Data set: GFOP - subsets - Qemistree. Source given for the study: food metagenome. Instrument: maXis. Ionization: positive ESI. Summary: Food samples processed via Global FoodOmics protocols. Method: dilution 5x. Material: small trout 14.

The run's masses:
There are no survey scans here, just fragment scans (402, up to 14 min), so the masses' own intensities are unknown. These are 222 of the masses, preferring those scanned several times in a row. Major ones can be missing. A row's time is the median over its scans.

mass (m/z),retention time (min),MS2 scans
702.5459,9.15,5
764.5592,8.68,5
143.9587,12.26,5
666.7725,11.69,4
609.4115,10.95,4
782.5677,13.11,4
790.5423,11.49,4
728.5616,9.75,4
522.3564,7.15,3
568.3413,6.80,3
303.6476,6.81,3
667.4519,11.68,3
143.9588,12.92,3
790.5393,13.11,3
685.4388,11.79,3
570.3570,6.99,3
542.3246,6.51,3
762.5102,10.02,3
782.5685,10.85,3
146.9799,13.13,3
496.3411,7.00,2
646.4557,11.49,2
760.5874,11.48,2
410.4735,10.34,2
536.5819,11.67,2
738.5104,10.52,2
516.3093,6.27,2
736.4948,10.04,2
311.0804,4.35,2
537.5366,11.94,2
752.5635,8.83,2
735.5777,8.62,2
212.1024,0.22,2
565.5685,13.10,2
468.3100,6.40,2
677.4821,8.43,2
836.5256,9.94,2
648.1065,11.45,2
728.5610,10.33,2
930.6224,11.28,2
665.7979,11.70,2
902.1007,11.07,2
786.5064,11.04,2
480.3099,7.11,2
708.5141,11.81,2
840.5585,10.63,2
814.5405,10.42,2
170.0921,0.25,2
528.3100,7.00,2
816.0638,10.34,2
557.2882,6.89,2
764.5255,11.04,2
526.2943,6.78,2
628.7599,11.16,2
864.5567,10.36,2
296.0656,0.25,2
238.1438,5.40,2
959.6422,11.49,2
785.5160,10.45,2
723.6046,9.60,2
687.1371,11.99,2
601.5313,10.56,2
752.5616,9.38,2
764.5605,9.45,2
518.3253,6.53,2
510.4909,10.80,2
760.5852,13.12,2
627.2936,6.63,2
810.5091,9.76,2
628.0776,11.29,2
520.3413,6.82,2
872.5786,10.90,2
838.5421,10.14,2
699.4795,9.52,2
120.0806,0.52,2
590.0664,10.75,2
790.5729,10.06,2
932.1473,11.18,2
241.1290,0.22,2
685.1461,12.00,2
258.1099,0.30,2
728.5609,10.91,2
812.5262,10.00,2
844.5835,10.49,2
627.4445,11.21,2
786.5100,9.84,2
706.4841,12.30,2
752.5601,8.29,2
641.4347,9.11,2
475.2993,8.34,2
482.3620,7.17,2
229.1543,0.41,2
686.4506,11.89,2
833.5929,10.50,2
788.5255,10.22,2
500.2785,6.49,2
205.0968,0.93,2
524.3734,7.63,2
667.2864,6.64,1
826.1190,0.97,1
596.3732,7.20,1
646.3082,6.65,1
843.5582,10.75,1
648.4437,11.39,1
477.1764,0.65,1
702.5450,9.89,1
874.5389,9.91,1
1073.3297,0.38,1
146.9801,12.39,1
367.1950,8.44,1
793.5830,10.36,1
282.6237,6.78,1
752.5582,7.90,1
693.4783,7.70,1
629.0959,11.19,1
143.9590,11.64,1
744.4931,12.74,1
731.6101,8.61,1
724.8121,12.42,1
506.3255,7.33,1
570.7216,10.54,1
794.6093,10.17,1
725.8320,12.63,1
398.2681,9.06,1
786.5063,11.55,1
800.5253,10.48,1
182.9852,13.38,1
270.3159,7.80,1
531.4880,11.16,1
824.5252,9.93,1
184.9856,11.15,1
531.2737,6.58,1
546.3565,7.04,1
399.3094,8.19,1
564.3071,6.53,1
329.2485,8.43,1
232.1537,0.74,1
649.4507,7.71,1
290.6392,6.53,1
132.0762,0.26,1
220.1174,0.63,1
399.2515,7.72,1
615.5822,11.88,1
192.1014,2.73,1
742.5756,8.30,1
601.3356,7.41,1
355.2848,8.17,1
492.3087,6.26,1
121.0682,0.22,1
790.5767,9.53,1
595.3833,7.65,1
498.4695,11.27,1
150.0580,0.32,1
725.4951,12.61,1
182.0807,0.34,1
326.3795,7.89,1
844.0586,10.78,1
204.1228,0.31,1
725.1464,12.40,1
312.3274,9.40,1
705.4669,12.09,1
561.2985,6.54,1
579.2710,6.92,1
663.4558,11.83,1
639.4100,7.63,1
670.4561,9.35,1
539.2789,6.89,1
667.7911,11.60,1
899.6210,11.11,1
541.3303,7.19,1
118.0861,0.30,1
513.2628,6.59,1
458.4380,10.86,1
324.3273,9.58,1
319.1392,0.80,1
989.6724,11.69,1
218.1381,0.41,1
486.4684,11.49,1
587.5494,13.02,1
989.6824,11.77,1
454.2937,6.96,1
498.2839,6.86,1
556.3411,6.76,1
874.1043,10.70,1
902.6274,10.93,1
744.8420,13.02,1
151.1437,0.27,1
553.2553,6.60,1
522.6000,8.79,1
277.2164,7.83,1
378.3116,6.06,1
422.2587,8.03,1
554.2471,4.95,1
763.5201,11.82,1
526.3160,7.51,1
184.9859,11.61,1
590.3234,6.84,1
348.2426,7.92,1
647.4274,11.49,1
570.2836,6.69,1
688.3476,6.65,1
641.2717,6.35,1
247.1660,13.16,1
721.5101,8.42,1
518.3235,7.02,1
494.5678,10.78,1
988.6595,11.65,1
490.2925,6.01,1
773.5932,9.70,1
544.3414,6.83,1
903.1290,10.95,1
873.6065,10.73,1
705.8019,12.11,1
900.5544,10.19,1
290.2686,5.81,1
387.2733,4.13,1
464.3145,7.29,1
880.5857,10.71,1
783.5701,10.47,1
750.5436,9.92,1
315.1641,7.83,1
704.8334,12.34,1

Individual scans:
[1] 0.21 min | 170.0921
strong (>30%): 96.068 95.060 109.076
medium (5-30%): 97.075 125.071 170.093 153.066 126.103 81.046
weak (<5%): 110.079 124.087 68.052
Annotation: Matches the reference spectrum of 3-methylhistidine. Formula C7H11N3O2, ion [M+H]+, structure Cn1cncc1CC(N)C(=O)O.
Peak formulas, by exact mass: 81.046 C4H5N2+ (piece *c1cncn1C); 95.060 C5H7N2+ (piece *Cc1cncn1C); 97.075 C5H9N2+ (piece *Cc1cncn1C); 109.076 C6H9N2+ (loss of CH3NO2); 125.071 C6H9N2O+ (loss of CH3NO); 126.103 C6H12N3+ (loss of CO2); 153.066 C7H9N2O2+ (loss of NH3); 170.093 C7H12N3O2+ (precursor)

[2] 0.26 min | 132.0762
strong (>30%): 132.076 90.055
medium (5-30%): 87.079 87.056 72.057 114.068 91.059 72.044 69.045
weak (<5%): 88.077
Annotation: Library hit: Creatine; C4H9N3O2; [M+H]+; O=C(O)CN(C)C(=N)N.
Peak formulas, by exact mass: 69.045 C3H5N2+ (loss of CH5NO2); 87.056 C3H7N2O+ (loss of CH3NO); 90.055 C3H8NO2+ (loss of CH2N2); 132.076 C4H10N3O2+ (precursor)

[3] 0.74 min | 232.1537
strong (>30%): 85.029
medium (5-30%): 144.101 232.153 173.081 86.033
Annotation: acylcarnitine; CAR 4:0; C11H21NO4; [M+H]+.
Peak formulas, by exact mass: 85.029 C4H5O2+ (loss of C7H17NO2); 144.101 C7H14NO2+ (loss of C4H8O2); 173.081 C8H13O4+ (loss of C3H9N); 232.153 C11H22NO4+ (precursor)

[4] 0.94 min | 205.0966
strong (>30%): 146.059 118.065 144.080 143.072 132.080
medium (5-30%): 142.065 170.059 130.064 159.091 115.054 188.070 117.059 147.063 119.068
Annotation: [M+H]+ of Tryptophan (C11H12N2O2); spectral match. c12ccccc1c(CC(N)C(=O)O)c[nH]2.
Peak formulas, by exact mass: 115.054 C9H7+ (loss of C2H6N2O2); 118.065 C8H8N+ (piece *c1c[nH]c2ccccc12); 130.064 C9H8N+ indolylmethyl (quinolinium); 132.080 C9H10N+ (piece *Cc1c[nH]c2ccccc12); 142.065 C10H8N+ (loss of CH5NO2); 143.072 C10H9N+•; 144.080 C10H10N+ (loss of CH3NO2); 146.059 C9H8NO+ (loss of C2H5NO); 159.091 C10H11N2+ tryptophan immonium; 170.059 C11H8NO+ (loss of H2O + NH3); 188.070 C11H10NO2+ (loss of NH3)

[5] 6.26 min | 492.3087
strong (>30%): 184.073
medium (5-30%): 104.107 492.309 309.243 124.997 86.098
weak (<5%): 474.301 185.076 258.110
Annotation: Lipid: LPC 16:2 (C24H46NO7P, [M+H]+). The chain is known only by its carbons and double bonds.
Peak formulas, by exact mass: 104.107 C5H14NO+; 309.243 C19H33O3+ (loss of C5H14NO4P); 492.309 C24H47NO7P+ (precursor)

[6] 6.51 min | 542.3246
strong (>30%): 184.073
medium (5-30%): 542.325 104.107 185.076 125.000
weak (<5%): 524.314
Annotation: Lipid: LPC 20:5 (C28H48NO7P, [M+H]+).
Peak formulas, by exact mass: 104.107 C5H14NO+; 125.000 C2H6O4P+; 524.314 C28H47NO6P+ (loss of H2O); 542.325 C28H49NO7P+ (precursor)

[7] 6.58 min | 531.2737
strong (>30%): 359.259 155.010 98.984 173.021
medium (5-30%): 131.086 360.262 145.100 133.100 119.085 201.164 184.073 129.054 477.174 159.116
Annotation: Tentatively the lipid LPG 20:5 (C26H43O9P, [M+H]+). (p = 0.57).
Peak formulas, by exact mass: 98.984 H4O4P+; 119.085 C9H11+; 129.054 C6H9O3+; 131.086 C10H11+; 145.100 C11H13+; 155.010 C3H8O5P+; 159.116 C12H15+; 173.021 C3H10O6P+; 201.164 C15H21+; 359.259 C23H35O3+ (loss of C3H9O6P)

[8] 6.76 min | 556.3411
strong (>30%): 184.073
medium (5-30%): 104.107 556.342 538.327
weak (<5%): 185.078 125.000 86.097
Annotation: lysophosphatidylcholine; LPC 21:5; C29H50NO7P; [M+H]+. Double-bond position and branching are not determined.
Peak formulas, by exact mass: 104.107 C5H14NO+; 125.000 C2H6O4P+; 538.327 C29H49NO6P+ (loss of H2O); 556.342 C29H51NO7P+ (precursor)

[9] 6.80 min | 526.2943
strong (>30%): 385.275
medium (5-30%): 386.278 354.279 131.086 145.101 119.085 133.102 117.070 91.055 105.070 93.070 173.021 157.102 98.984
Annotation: lysophosphatidylethanolamine; LPE 22:6; C27H44NO7P; [M+H]+.
Peak formulas, by exact mass: 91.055 C7H7+; 93.070 C7H9+; 98.984 H4O4P+; 105.070 C8H9+; 117.070 C9H9+; 119.085 C9H11+; 131.086 C10H11+; 133.102 C10H13+; 145.101 C11H13+; 157.102 C12H13+; 173.021 C3H10O6P+; 354.279 C24H36NO+ (loss of C3H9O6P); 385.275 C25H37O3+ (loss of C2H8NO4P)

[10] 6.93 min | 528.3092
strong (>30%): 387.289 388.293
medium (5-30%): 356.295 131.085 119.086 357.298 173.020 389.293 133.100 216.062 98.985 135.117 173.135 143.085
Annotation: lysophosphatidylethanolamine; LPE 22:5; C27H46NO7P; [M+H]+.
Peak formulas, by exact mass: 119.086 C9H11+; 131.085 C10H11+; 135.117 C10H15+; 143.085 C11H11+; 173.020 C3H10O6P+; 216.062 C5H15NO6P+; 356.295 C24H38NO+ (loss of C3H9O6P); 387.289 C25H39O3+ (loss of C2H8NO4P)

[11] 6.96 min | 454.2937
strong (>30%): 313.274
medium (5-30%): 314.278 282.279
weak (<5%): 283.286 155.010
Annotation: [M+H]+ of LPE 16:0, C21H44NO7P (rule-based lipid annotation).
Peak formulas, by exact mass: 282.279 C18H36NO+ (loss of C3H9O6P); 313.274 C19H37O3+ (loss of C2H8NO4P)

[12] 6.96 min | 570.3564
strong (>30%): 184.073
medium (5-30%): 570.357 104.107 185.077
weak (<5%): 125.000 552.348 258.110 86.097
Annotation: LPC 22:5, C30H52NO7P, [M+H]+; lysophosphatidylcholine by its class-specific fragments.
Peak formulas, by exact mass: 104.107 C5H14NO+; 125.000 C2H6O4P+; 552.348 C30H51NO6P+ (loss of H2O); 570.357 C30H53NO7P+ (precursor)

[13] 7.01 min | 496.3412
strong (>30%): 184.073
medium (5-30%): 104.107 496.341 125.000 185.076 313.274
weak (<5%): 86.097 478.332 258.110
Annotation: Fragments are those of a lysophosphatidylcholine. Mass fits LPC 16:0, C24H50NO7P, as [M+H]+.
Peak formulas, by exact mass: 86.097 C5H12N+; 104.107 C5H14NO+; 125.000 C2H6O4P+; 313.274 C19H37O3+ (loss of C5H14NO4P); 478.332 C24H49NO6P+ (loss of H2O); 496.341 C24H51NO7P+ (precursor)

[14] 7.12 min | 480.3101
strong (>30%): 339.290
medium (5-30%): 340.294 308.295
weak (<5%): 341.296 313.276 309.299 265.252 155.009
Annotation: Level 3: LPE 18:1 | C23H46NO7P | [M+H]+.
Peak formulas, by exact mass: 308.295 C20H38NO+ (loss of C3H9O6P); 339.290 C21H39O3+ (loss of C2H8NO4P)

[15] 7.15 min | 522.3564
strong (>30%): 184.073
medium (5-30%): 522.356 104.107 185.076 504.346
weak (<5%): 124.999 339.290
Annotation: Fragments are those of a lysophosphatidylcholine. Mass fits LPC 18:1, C26H52NO7P, as [M+H]+.
Peak formulas, by exact mass: 104.107 C5H14NO+; 124.999 C2H6O4P+; 339.290 C21H39O3+ (loss of C5H14NO4P); 504.346 C26H51NO6P+ (loss of H2O); 522.356 C26H53NO7P+ (precursor)

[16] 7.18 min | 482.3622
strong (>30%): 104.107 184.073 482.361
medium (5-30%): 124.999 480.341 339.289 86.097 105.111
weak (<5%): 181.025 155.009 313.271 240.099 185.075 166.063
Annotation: C24H52NO6P, seen as [M+H]+: LPC O-16:0.
Peak formulas, by exact mass: 86.097 C5H12N+; 104.107 C5H14NO+; 124.999 C2H6O4P+; 166.063 C5H13NO3P+; 482.361 C24H53NO6P+ (precursor)

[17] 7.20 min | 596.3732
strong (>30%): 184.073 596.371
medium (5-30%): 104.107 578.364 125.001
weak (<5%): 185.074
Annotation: [M+H]+ of LPC 24:6, C32H54NO7P (rule-based lipid annotation).
Peak formulas, by exact mass: 104.107 C5H14NO+; 125.001 C2H6O4P+; 578.364 C32H53NO6P+ (loss of H2O); 596.371 C32H55NO7P+ (precursor)

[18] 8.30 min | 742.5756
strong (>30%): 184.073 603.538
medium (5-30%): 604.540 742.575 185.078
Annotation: Lipid: PC O-34:3 (C42H80NO7P, [M+H]+).
Peak formulas, by exact mass: 603.538 C39H71O4+ (loss of C3H10NO3P); 742.575 C42H81NO7P+ (precursor)

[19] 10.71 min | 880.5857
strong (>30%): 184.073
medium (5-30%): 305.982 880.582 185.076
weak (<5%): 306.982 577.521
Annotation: Fragments are those of a phosphatidylcholine. Mass fits PC 44:11, C52H82NO8P, as [M+H]+.

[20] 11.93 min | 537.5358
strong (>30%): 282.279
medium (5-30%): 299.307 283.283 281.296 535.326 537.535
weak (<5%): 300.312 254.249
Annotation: [M+H]+ of C34H68N2O2; a weak lead is N-[2-(hexadecanoylamino)ethyl]hexadecanamide, CCCCCCCCCCCCCCCC(=O)NCCNC(=O)CCCCCCCCCCCCCCC or something close to it. (p = 0.68). Likely class: Fatty Acyls.
Peak formulas, by exact mass: 281.296 C18H37N2+; 282.279 C18H36NO+; 299.307 C18H39N2O+; 537.535 C34H69N2O2+ (precursor)

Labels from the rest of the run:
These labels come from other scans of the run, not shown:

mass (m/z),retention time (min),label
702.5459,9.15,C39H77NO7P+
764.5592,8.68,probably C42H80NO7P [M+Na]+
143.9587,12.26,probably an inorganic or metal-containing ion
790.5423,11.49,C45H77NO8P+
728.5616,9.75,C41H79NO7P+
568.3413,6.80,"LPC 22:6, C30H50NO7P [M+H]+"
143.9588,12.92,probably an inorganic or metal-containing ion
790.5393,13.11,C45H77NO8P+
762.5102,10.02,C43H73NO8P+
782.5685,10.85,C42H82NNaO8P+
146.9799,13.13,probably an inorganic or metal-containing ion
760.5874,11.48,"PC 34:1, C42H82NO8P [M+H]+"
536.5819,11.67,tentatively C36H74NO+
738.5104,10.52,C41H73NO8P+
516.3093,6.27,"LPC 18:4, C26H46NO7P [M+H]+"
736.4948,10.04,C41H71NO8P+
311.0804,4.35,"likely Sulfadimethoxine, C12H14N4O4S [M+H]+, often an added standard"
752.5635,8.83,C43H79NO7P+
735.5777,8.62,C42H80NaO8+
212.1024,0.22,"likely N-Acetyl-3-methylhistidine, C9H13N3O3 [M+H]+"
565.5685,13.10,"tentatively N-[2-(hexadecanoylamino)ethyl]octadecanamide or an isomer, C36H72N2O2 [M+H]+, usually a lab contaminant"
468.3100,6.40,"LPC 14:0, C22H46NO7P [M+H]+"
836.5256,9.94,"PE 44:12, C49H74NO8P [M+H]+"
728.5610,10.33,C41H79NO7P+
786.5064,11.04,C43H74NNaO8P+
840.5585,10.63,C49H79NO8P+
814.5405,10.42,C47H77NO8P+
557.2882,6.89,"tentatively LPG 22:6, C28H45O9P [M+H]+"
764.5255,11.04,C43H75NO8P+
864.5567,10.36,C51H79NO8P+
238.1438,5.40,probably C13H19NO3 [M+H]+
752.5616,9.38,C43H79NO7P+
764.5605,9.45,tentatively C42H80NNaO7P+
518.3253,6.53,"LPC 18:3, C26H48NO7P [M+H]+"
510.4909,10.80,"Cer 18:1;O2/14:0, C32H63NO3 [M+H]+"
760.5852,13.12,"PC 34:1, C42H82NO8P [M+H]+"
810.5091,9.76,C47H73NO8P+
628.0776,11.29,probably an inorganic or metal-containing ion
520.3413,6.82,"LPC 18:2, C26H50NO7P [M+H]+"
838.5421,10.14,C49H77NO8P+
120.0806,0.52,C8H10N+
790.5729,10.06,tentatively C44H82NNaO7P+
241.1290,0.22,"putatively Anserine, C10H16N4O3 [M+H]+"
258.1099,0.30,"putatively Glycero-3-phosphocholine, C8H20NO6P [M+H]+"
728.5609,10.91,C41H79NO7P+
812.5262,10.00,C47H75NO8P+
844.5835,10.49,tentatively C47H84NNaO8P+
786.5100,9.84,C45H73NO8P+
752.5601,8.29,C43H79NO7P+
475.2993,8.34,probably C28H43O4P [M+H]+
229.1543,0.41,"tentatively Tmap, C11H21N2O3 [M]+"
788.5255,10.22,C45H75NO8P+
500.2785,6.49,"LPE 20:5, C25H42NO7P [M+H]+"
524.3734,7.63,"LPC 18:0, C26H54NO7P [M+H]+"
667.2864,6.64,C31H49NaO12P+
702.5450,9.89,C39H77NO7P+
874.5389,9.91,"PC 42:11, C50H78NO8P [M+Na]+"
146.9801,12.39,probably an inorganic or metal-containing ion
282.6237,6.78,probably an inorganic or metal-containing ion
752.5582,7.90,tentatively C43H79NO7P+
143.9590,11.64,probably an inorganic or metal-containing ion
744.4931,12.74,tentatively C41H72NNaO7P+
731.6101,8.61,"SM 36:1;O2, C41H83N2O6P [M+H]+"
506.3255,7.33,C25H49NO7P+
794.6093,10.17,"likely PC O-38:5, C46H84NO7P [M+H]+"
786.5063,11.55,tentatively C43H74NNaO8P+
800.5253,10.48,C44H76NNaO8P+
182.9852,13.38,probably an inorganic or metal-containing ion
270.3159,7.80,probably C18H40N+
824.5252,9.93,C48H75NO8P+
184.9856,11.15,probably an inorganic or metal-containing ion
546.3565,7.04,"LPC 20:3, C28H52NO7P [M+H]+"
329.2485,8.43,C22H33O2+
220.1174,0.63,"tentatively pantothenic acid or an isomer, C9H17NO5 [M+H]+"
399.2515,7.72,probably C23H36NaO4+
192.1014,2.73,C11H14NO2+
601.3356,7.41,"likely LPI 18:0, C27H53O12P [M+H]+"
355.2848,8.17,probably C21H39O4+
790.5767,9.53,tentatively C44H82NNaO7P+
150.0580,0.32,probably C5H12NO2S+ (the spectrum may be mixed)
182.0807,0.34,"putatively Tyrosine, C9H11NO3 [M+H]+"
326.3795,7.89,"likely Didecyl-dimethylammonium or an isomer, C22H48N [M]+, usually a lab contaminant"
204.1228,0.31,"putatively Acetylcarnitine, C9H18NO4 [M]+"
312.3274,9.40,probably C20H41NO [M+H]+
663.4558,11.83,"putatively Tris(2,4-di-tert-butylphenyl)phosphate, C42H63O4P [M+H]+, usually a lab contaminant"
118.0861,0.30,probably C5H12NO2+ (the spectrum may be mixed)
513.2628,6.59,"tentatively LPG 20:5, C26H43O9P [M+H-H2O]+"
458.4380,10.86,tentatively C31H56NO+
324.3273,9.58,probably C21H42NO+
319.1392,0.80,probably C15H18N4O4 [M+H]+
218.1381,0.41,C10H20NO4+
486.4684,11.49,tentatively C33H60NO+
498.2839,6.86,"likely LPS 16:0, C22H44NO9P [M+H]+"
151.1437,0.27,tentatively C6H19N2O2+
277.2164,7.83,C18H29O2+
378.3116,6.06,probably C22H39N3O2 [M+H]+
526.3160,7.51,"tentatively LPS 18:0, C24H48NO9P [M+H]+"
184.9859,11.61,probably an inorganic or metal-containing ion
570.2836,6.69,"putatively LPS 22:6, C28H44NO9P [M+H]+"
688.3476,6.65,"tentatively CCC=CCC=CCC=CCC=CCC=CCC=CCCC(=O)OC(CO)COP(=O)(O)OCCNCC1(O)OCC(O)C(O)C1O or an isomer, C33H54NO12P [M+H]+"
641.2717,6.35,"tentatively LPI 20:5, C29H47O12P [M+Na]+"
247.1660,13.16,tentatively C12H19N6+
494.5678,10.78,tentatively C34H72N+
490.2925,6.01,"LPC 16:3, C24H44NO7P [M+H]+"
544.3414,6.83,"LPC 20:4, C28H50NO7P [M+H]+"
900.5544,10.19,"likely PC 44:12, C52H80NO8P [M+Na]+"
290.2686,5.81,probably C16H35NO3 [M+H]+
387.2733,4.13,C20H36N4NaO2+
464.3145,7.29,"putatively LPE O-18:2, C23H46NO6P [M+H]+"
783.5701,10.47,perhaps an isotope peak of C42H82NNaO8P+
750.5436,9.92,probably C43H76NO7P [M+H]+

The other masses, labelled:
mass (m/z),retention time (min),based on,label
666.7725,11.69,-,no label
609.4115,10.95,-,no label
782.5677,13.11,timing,probably [M+Na]+ of the molecule that gives 760.5852 (PC 34:1)
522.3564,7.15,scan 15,"LPC 18:1, C26H52NO7P [M+H]+"
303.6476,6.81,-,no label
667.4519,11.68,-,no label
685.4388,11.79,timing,"probably [M+Na]+ of the molecule that gives 663.4558 (putatively Tris(2,4-di-tert-butylphenyl)phosphate), usually a lab contaminant"
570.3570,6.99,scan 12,"LPC 22:5, C30H52NO7P [M+H]+"
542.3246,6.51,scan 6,"LPC 20:5, C28H48NO7P [M+H]+"
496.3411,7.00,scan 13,"LPC 16:0, C24H50NO7P [M+H]+"
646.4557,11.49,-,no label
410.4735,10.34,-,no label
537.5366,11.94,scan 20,"tentatively N-[2-(hexadecanoylamino)ethyl]hexadecanamide or an isomer, C34H68N2O2 [M+H]+, usually a lab contaminant"
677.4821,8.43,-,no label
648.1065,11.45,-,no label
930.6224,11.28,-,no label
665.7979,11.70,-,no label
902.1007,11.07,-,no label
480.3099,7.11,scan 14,"LPE 18:1, C23H46NO7P [M+H]+"
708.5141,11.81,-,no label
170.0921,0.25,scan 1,"putatively 3-methylhistidine, C7H11N3O2 [M+H]+"
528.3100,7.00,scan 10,"LPE 22:5, C27H46NO7P [M+H]+"
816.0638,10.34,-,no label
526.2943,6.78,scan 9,"LPE 22:6, C27H44NO7P [M+H]+"
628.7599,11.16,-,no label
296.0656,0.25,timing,probably [M+K]+ of the molecule that gives 258.1099 (putatively Glycero-3-phosphocholine)
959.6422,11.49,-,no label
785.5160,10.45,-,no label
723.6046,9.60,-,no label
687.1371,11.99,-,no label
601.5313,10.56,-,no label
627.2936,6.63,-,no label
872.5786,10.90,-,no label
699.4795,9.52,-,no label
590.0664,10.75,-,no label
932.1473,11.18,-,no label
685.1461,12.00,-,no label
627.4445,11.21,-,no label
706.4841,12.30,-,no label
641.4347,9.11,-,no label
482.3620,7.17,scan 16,"putatively LPC O-16:0, C24H52NO6P [M+H]+"
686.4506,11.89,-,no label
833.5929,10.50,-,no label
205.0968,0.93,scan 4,"putatively Tryptophan, C11H12N2O2 [M+H]+"
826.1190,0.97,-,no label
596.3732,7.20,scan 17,"LPC 24:6, C32H54NO7P [M+H]+"
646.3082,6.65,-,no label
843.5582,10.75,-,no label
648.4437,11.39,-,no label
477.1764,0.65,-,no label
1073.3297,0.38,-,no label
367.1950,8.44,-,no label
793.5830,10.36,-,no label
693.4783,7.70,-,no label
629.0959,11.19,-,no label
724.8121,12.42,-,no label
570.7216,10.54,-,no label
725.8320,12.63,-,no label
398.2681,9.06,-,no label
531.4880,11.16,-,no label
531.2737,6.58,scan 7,"tentatively LPG 20:5, C26H43O9P [M+H]+"
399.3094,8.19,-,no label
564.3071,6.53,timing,probably [M+Na]+ of the molecule that gives 542.3246 (LPC 20:5)
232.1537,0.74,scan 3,"CAR 4:0, C11H21NO4 [M+H]+"
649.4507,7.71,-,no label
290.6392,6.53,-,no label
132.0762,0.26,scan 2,"putatively Creatine, C4H9N3O2 [M+H]+"
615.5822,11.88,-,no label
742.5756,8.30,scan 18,"PC O-34:3, C42H80NO7P [M+H]+"
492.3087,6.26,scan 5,"LPC 16:2, C24H46NO7P [M+H]+"
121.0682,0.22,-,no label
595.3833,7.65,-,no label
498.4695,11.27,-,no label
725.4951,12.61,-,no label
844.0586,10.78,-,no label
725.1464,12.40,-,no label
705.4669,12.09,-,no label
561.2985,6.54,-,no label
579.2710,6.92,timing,probably [M+Na]+ of the molecule that gives 557.2882 (tentatively LPG 22:6)
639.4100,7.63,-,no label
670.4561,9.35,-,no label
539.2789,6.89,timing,probably [M+H-H2O]+ of the molecule that gives 557.2882 (tentatively LPG 22:6)
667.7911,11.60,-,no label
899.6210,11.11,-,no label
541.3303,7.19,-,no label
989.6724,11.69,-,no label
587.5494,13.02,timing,"probably [M+Na]+ of the molecule that gives 565.5685 (tentatively N-[2-(hexadecanoylamino)ethyl]octadecanamide or an isomer), usually a lab contaminant"
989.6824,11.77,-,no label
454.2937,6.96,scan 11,"LPE 16:0, C21H44NO7P [M+H]+"
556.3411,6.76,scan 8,"LPC 21:5, C29H50NO7P [M+H]+"
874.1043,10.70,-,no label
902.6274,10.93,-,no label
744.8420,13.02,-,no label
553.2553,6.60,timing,probably [M+Na]+ of the molecule that gives 531.2737 (tentatively LPG 20:5)
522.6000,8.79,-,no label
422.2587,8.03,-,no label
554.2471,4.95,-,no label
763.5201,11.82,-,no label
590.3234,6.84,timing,probably [M+Na]+ of the molecule that gives 568.3413 (LPC 22:6)
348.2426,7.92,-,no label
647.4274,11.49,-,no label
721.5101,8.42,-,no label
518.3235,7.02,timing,probably [M+Na]+ of the molecule that gives 496.3411 (LPC 16:0)
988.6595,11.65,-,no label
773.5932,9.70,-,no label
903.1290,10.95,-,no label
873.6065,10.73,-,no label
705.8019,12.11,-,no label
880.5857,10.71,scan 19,"PC 44:11, C52H82NO8P [M+H]+"
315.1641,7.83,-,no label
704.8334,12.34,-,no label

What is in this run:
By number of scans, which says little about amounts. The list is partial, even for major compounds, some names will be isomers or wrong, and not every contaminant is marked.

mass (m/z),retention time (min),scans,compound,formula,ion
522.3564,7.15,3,LPC 18:1,C26H52NO7P,[M+H]+
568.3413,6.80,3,LPC 22:6,C30H50NO7P,[M+H]+
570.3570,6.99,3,LPC 22:5,C30H52NO7P,[M+H]+
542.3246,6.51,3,LPC 20:5,C28H48NO7P,[M+H]+
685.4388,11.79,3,"putatively Tris(2,4-di-tert-butylphenyl)phosphate, usually a lab contaminant",C42H63O4P,probably [M+Na]+
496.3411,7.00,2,LPC 16:0,C24H50NO7P,[M+H]+
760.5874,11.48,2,PC 34:1,C42H82NO8P,[M+H]+
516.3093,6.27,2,LPC 18:4,C26H46NO7P,[M+H]+
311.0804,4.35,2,"likely Sulfadimethoxine, often an added standard",C12H14N4O4S,[M+H]+
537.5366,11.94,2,"tentatively N-[2-(hexadecanoylamino)ethyl]hexadecanamide or an isomer, usually a lab contaminant",C34H68N2O2,[M+H]+
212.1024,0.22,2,likely N-Acetyl-3-methylhistidine,C9H13N3O3,[M+H]+
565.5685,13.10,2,"tentatively N-[2-(hexadecanoylamino)ethyl]octadecanamide or an isomer, usually a lab contaminant",C36H72N2O2,[M+H]+
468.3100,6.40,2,LPC 14:0,C22H46NO7P,[M+H]+
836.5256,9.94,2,PE 44:12,C49H74NO8P,[M+H]+
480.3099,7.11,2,LPE 18:1,C23H46NO7P,[M+H]+
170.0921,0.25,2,putatively 3-methylhistidine,C7H11N3O2,[M+H]+
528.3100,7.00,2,LPE 22:5,C27H46NO7P,[M+H]+
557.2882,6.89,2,tentatively LPG 22:6,C28H45O9P,[M+H]+
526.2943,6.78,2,LPE 22:6,C27H44NO7P,[M+H]+
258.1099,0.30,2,putatively Glycero-3-phosphocholine,C8H20NO6P,[M+H]+
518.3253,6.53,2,LPC 18:3,C26H48NO7P,[M+H]+
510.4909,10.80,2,Cer 18:1;O2/14:0,C32H63NO3,[M+H]+
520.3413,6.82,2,LPC 18:2,C26H50NO7P,[M+H]+
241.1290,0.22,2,putatively Anserine,C10H16N4O3,[M+H]+
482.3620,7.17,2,putatively LPC O-16:0,C24H52NO6P,[M+H]+
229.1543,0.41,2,tentatively Tmap,C11H21N2O3,[M]+
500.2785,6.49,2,LPE 20:5,C25H42NO7P,[M+H]+
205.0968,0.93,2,putatively Tryptophan,C11H12N2O2,[M+H]+
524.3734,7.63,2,LPC 18:0,C26H54NO7P,[M+H]+
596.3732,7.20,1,LPC 24:6,C32H54NO7P,[M+H]+
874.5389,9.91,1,PC 42:11,C50H78NO8P,[M+Na]+
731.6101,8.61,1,SM 36:1;O2,C41H83N2O6P,[M+H]+
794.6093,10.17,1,likely PC O-38:5,C46H84NO7P,[M+H]+
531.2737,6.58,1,tentatively LPG 20:5,C26H43O9P,[M+H]+
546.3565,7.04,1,LPC 20:3,C28H52NO7P,[M+H]+
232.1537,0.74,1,CAR 4:0,C11H21NO4,[M+H]+
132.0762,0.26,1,putatively Creatine,C4H9N3O2,[M+H]+
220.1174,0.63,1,tentatively pantothenic acid or an isomer,C9H17NO5,[M+H]+
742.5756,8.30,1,PC O-34:3,C42H80NO7P,[M+H]+
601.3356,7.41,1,likely LPI 18:0,C27H53O12P,[M+H]+
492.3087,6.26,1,LPC 16:2,C24H46NO7P,[M+H]+
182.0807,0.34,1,putatively Tyrosine,C9H11NO3,[M+H]+
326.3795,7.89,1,"likely Didecyl-dimethylammonium or an isomer, usually a lab contaminant",C22H48N,[M]+
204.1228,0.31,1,putatively Acetylcarnitine,C9H18NO4,[M]+
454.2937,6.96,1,LPE 16:0,C21H44NO7P,[M+H]+
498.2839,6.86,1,likely LPS 16:0,C22H44NO9P,[M+H]+
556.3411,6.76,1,LPC 21:5,C29H50NO7P,[M+H]+
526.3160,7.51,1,tentatively LPS 18:0,C24H48NO9P,[M+H]+
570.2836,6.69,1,putatively LPS 22:6,C28H44NO9P,[M+H]+
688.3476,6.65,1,tentatively CCC=CCC=CCC=CCC=CCC=CCC=CCCC(=O)OC(CO)COP(=O)(O)OCCNCC1(O)OCC(O)C(O)C1O or an isomer,C33H54NO12P,[M+H]+
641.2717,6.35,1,tentatively LPI 20:5,C29H47O12P,[M+Na]+
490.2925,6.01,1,LPC 16:3,C24H44NO7P,[M+H]+
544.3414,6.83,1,LPC 20:4,C28H50NO7P,[M+H]+
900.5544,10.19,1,likely PC 44:12,C52H80NO8P,[M+Na]+
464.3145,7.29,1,putatively LPE O-18:2,C23H46NO6P,[M+H]+
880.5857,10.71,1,PC 44:11,C52H82NO8P,[M+H]+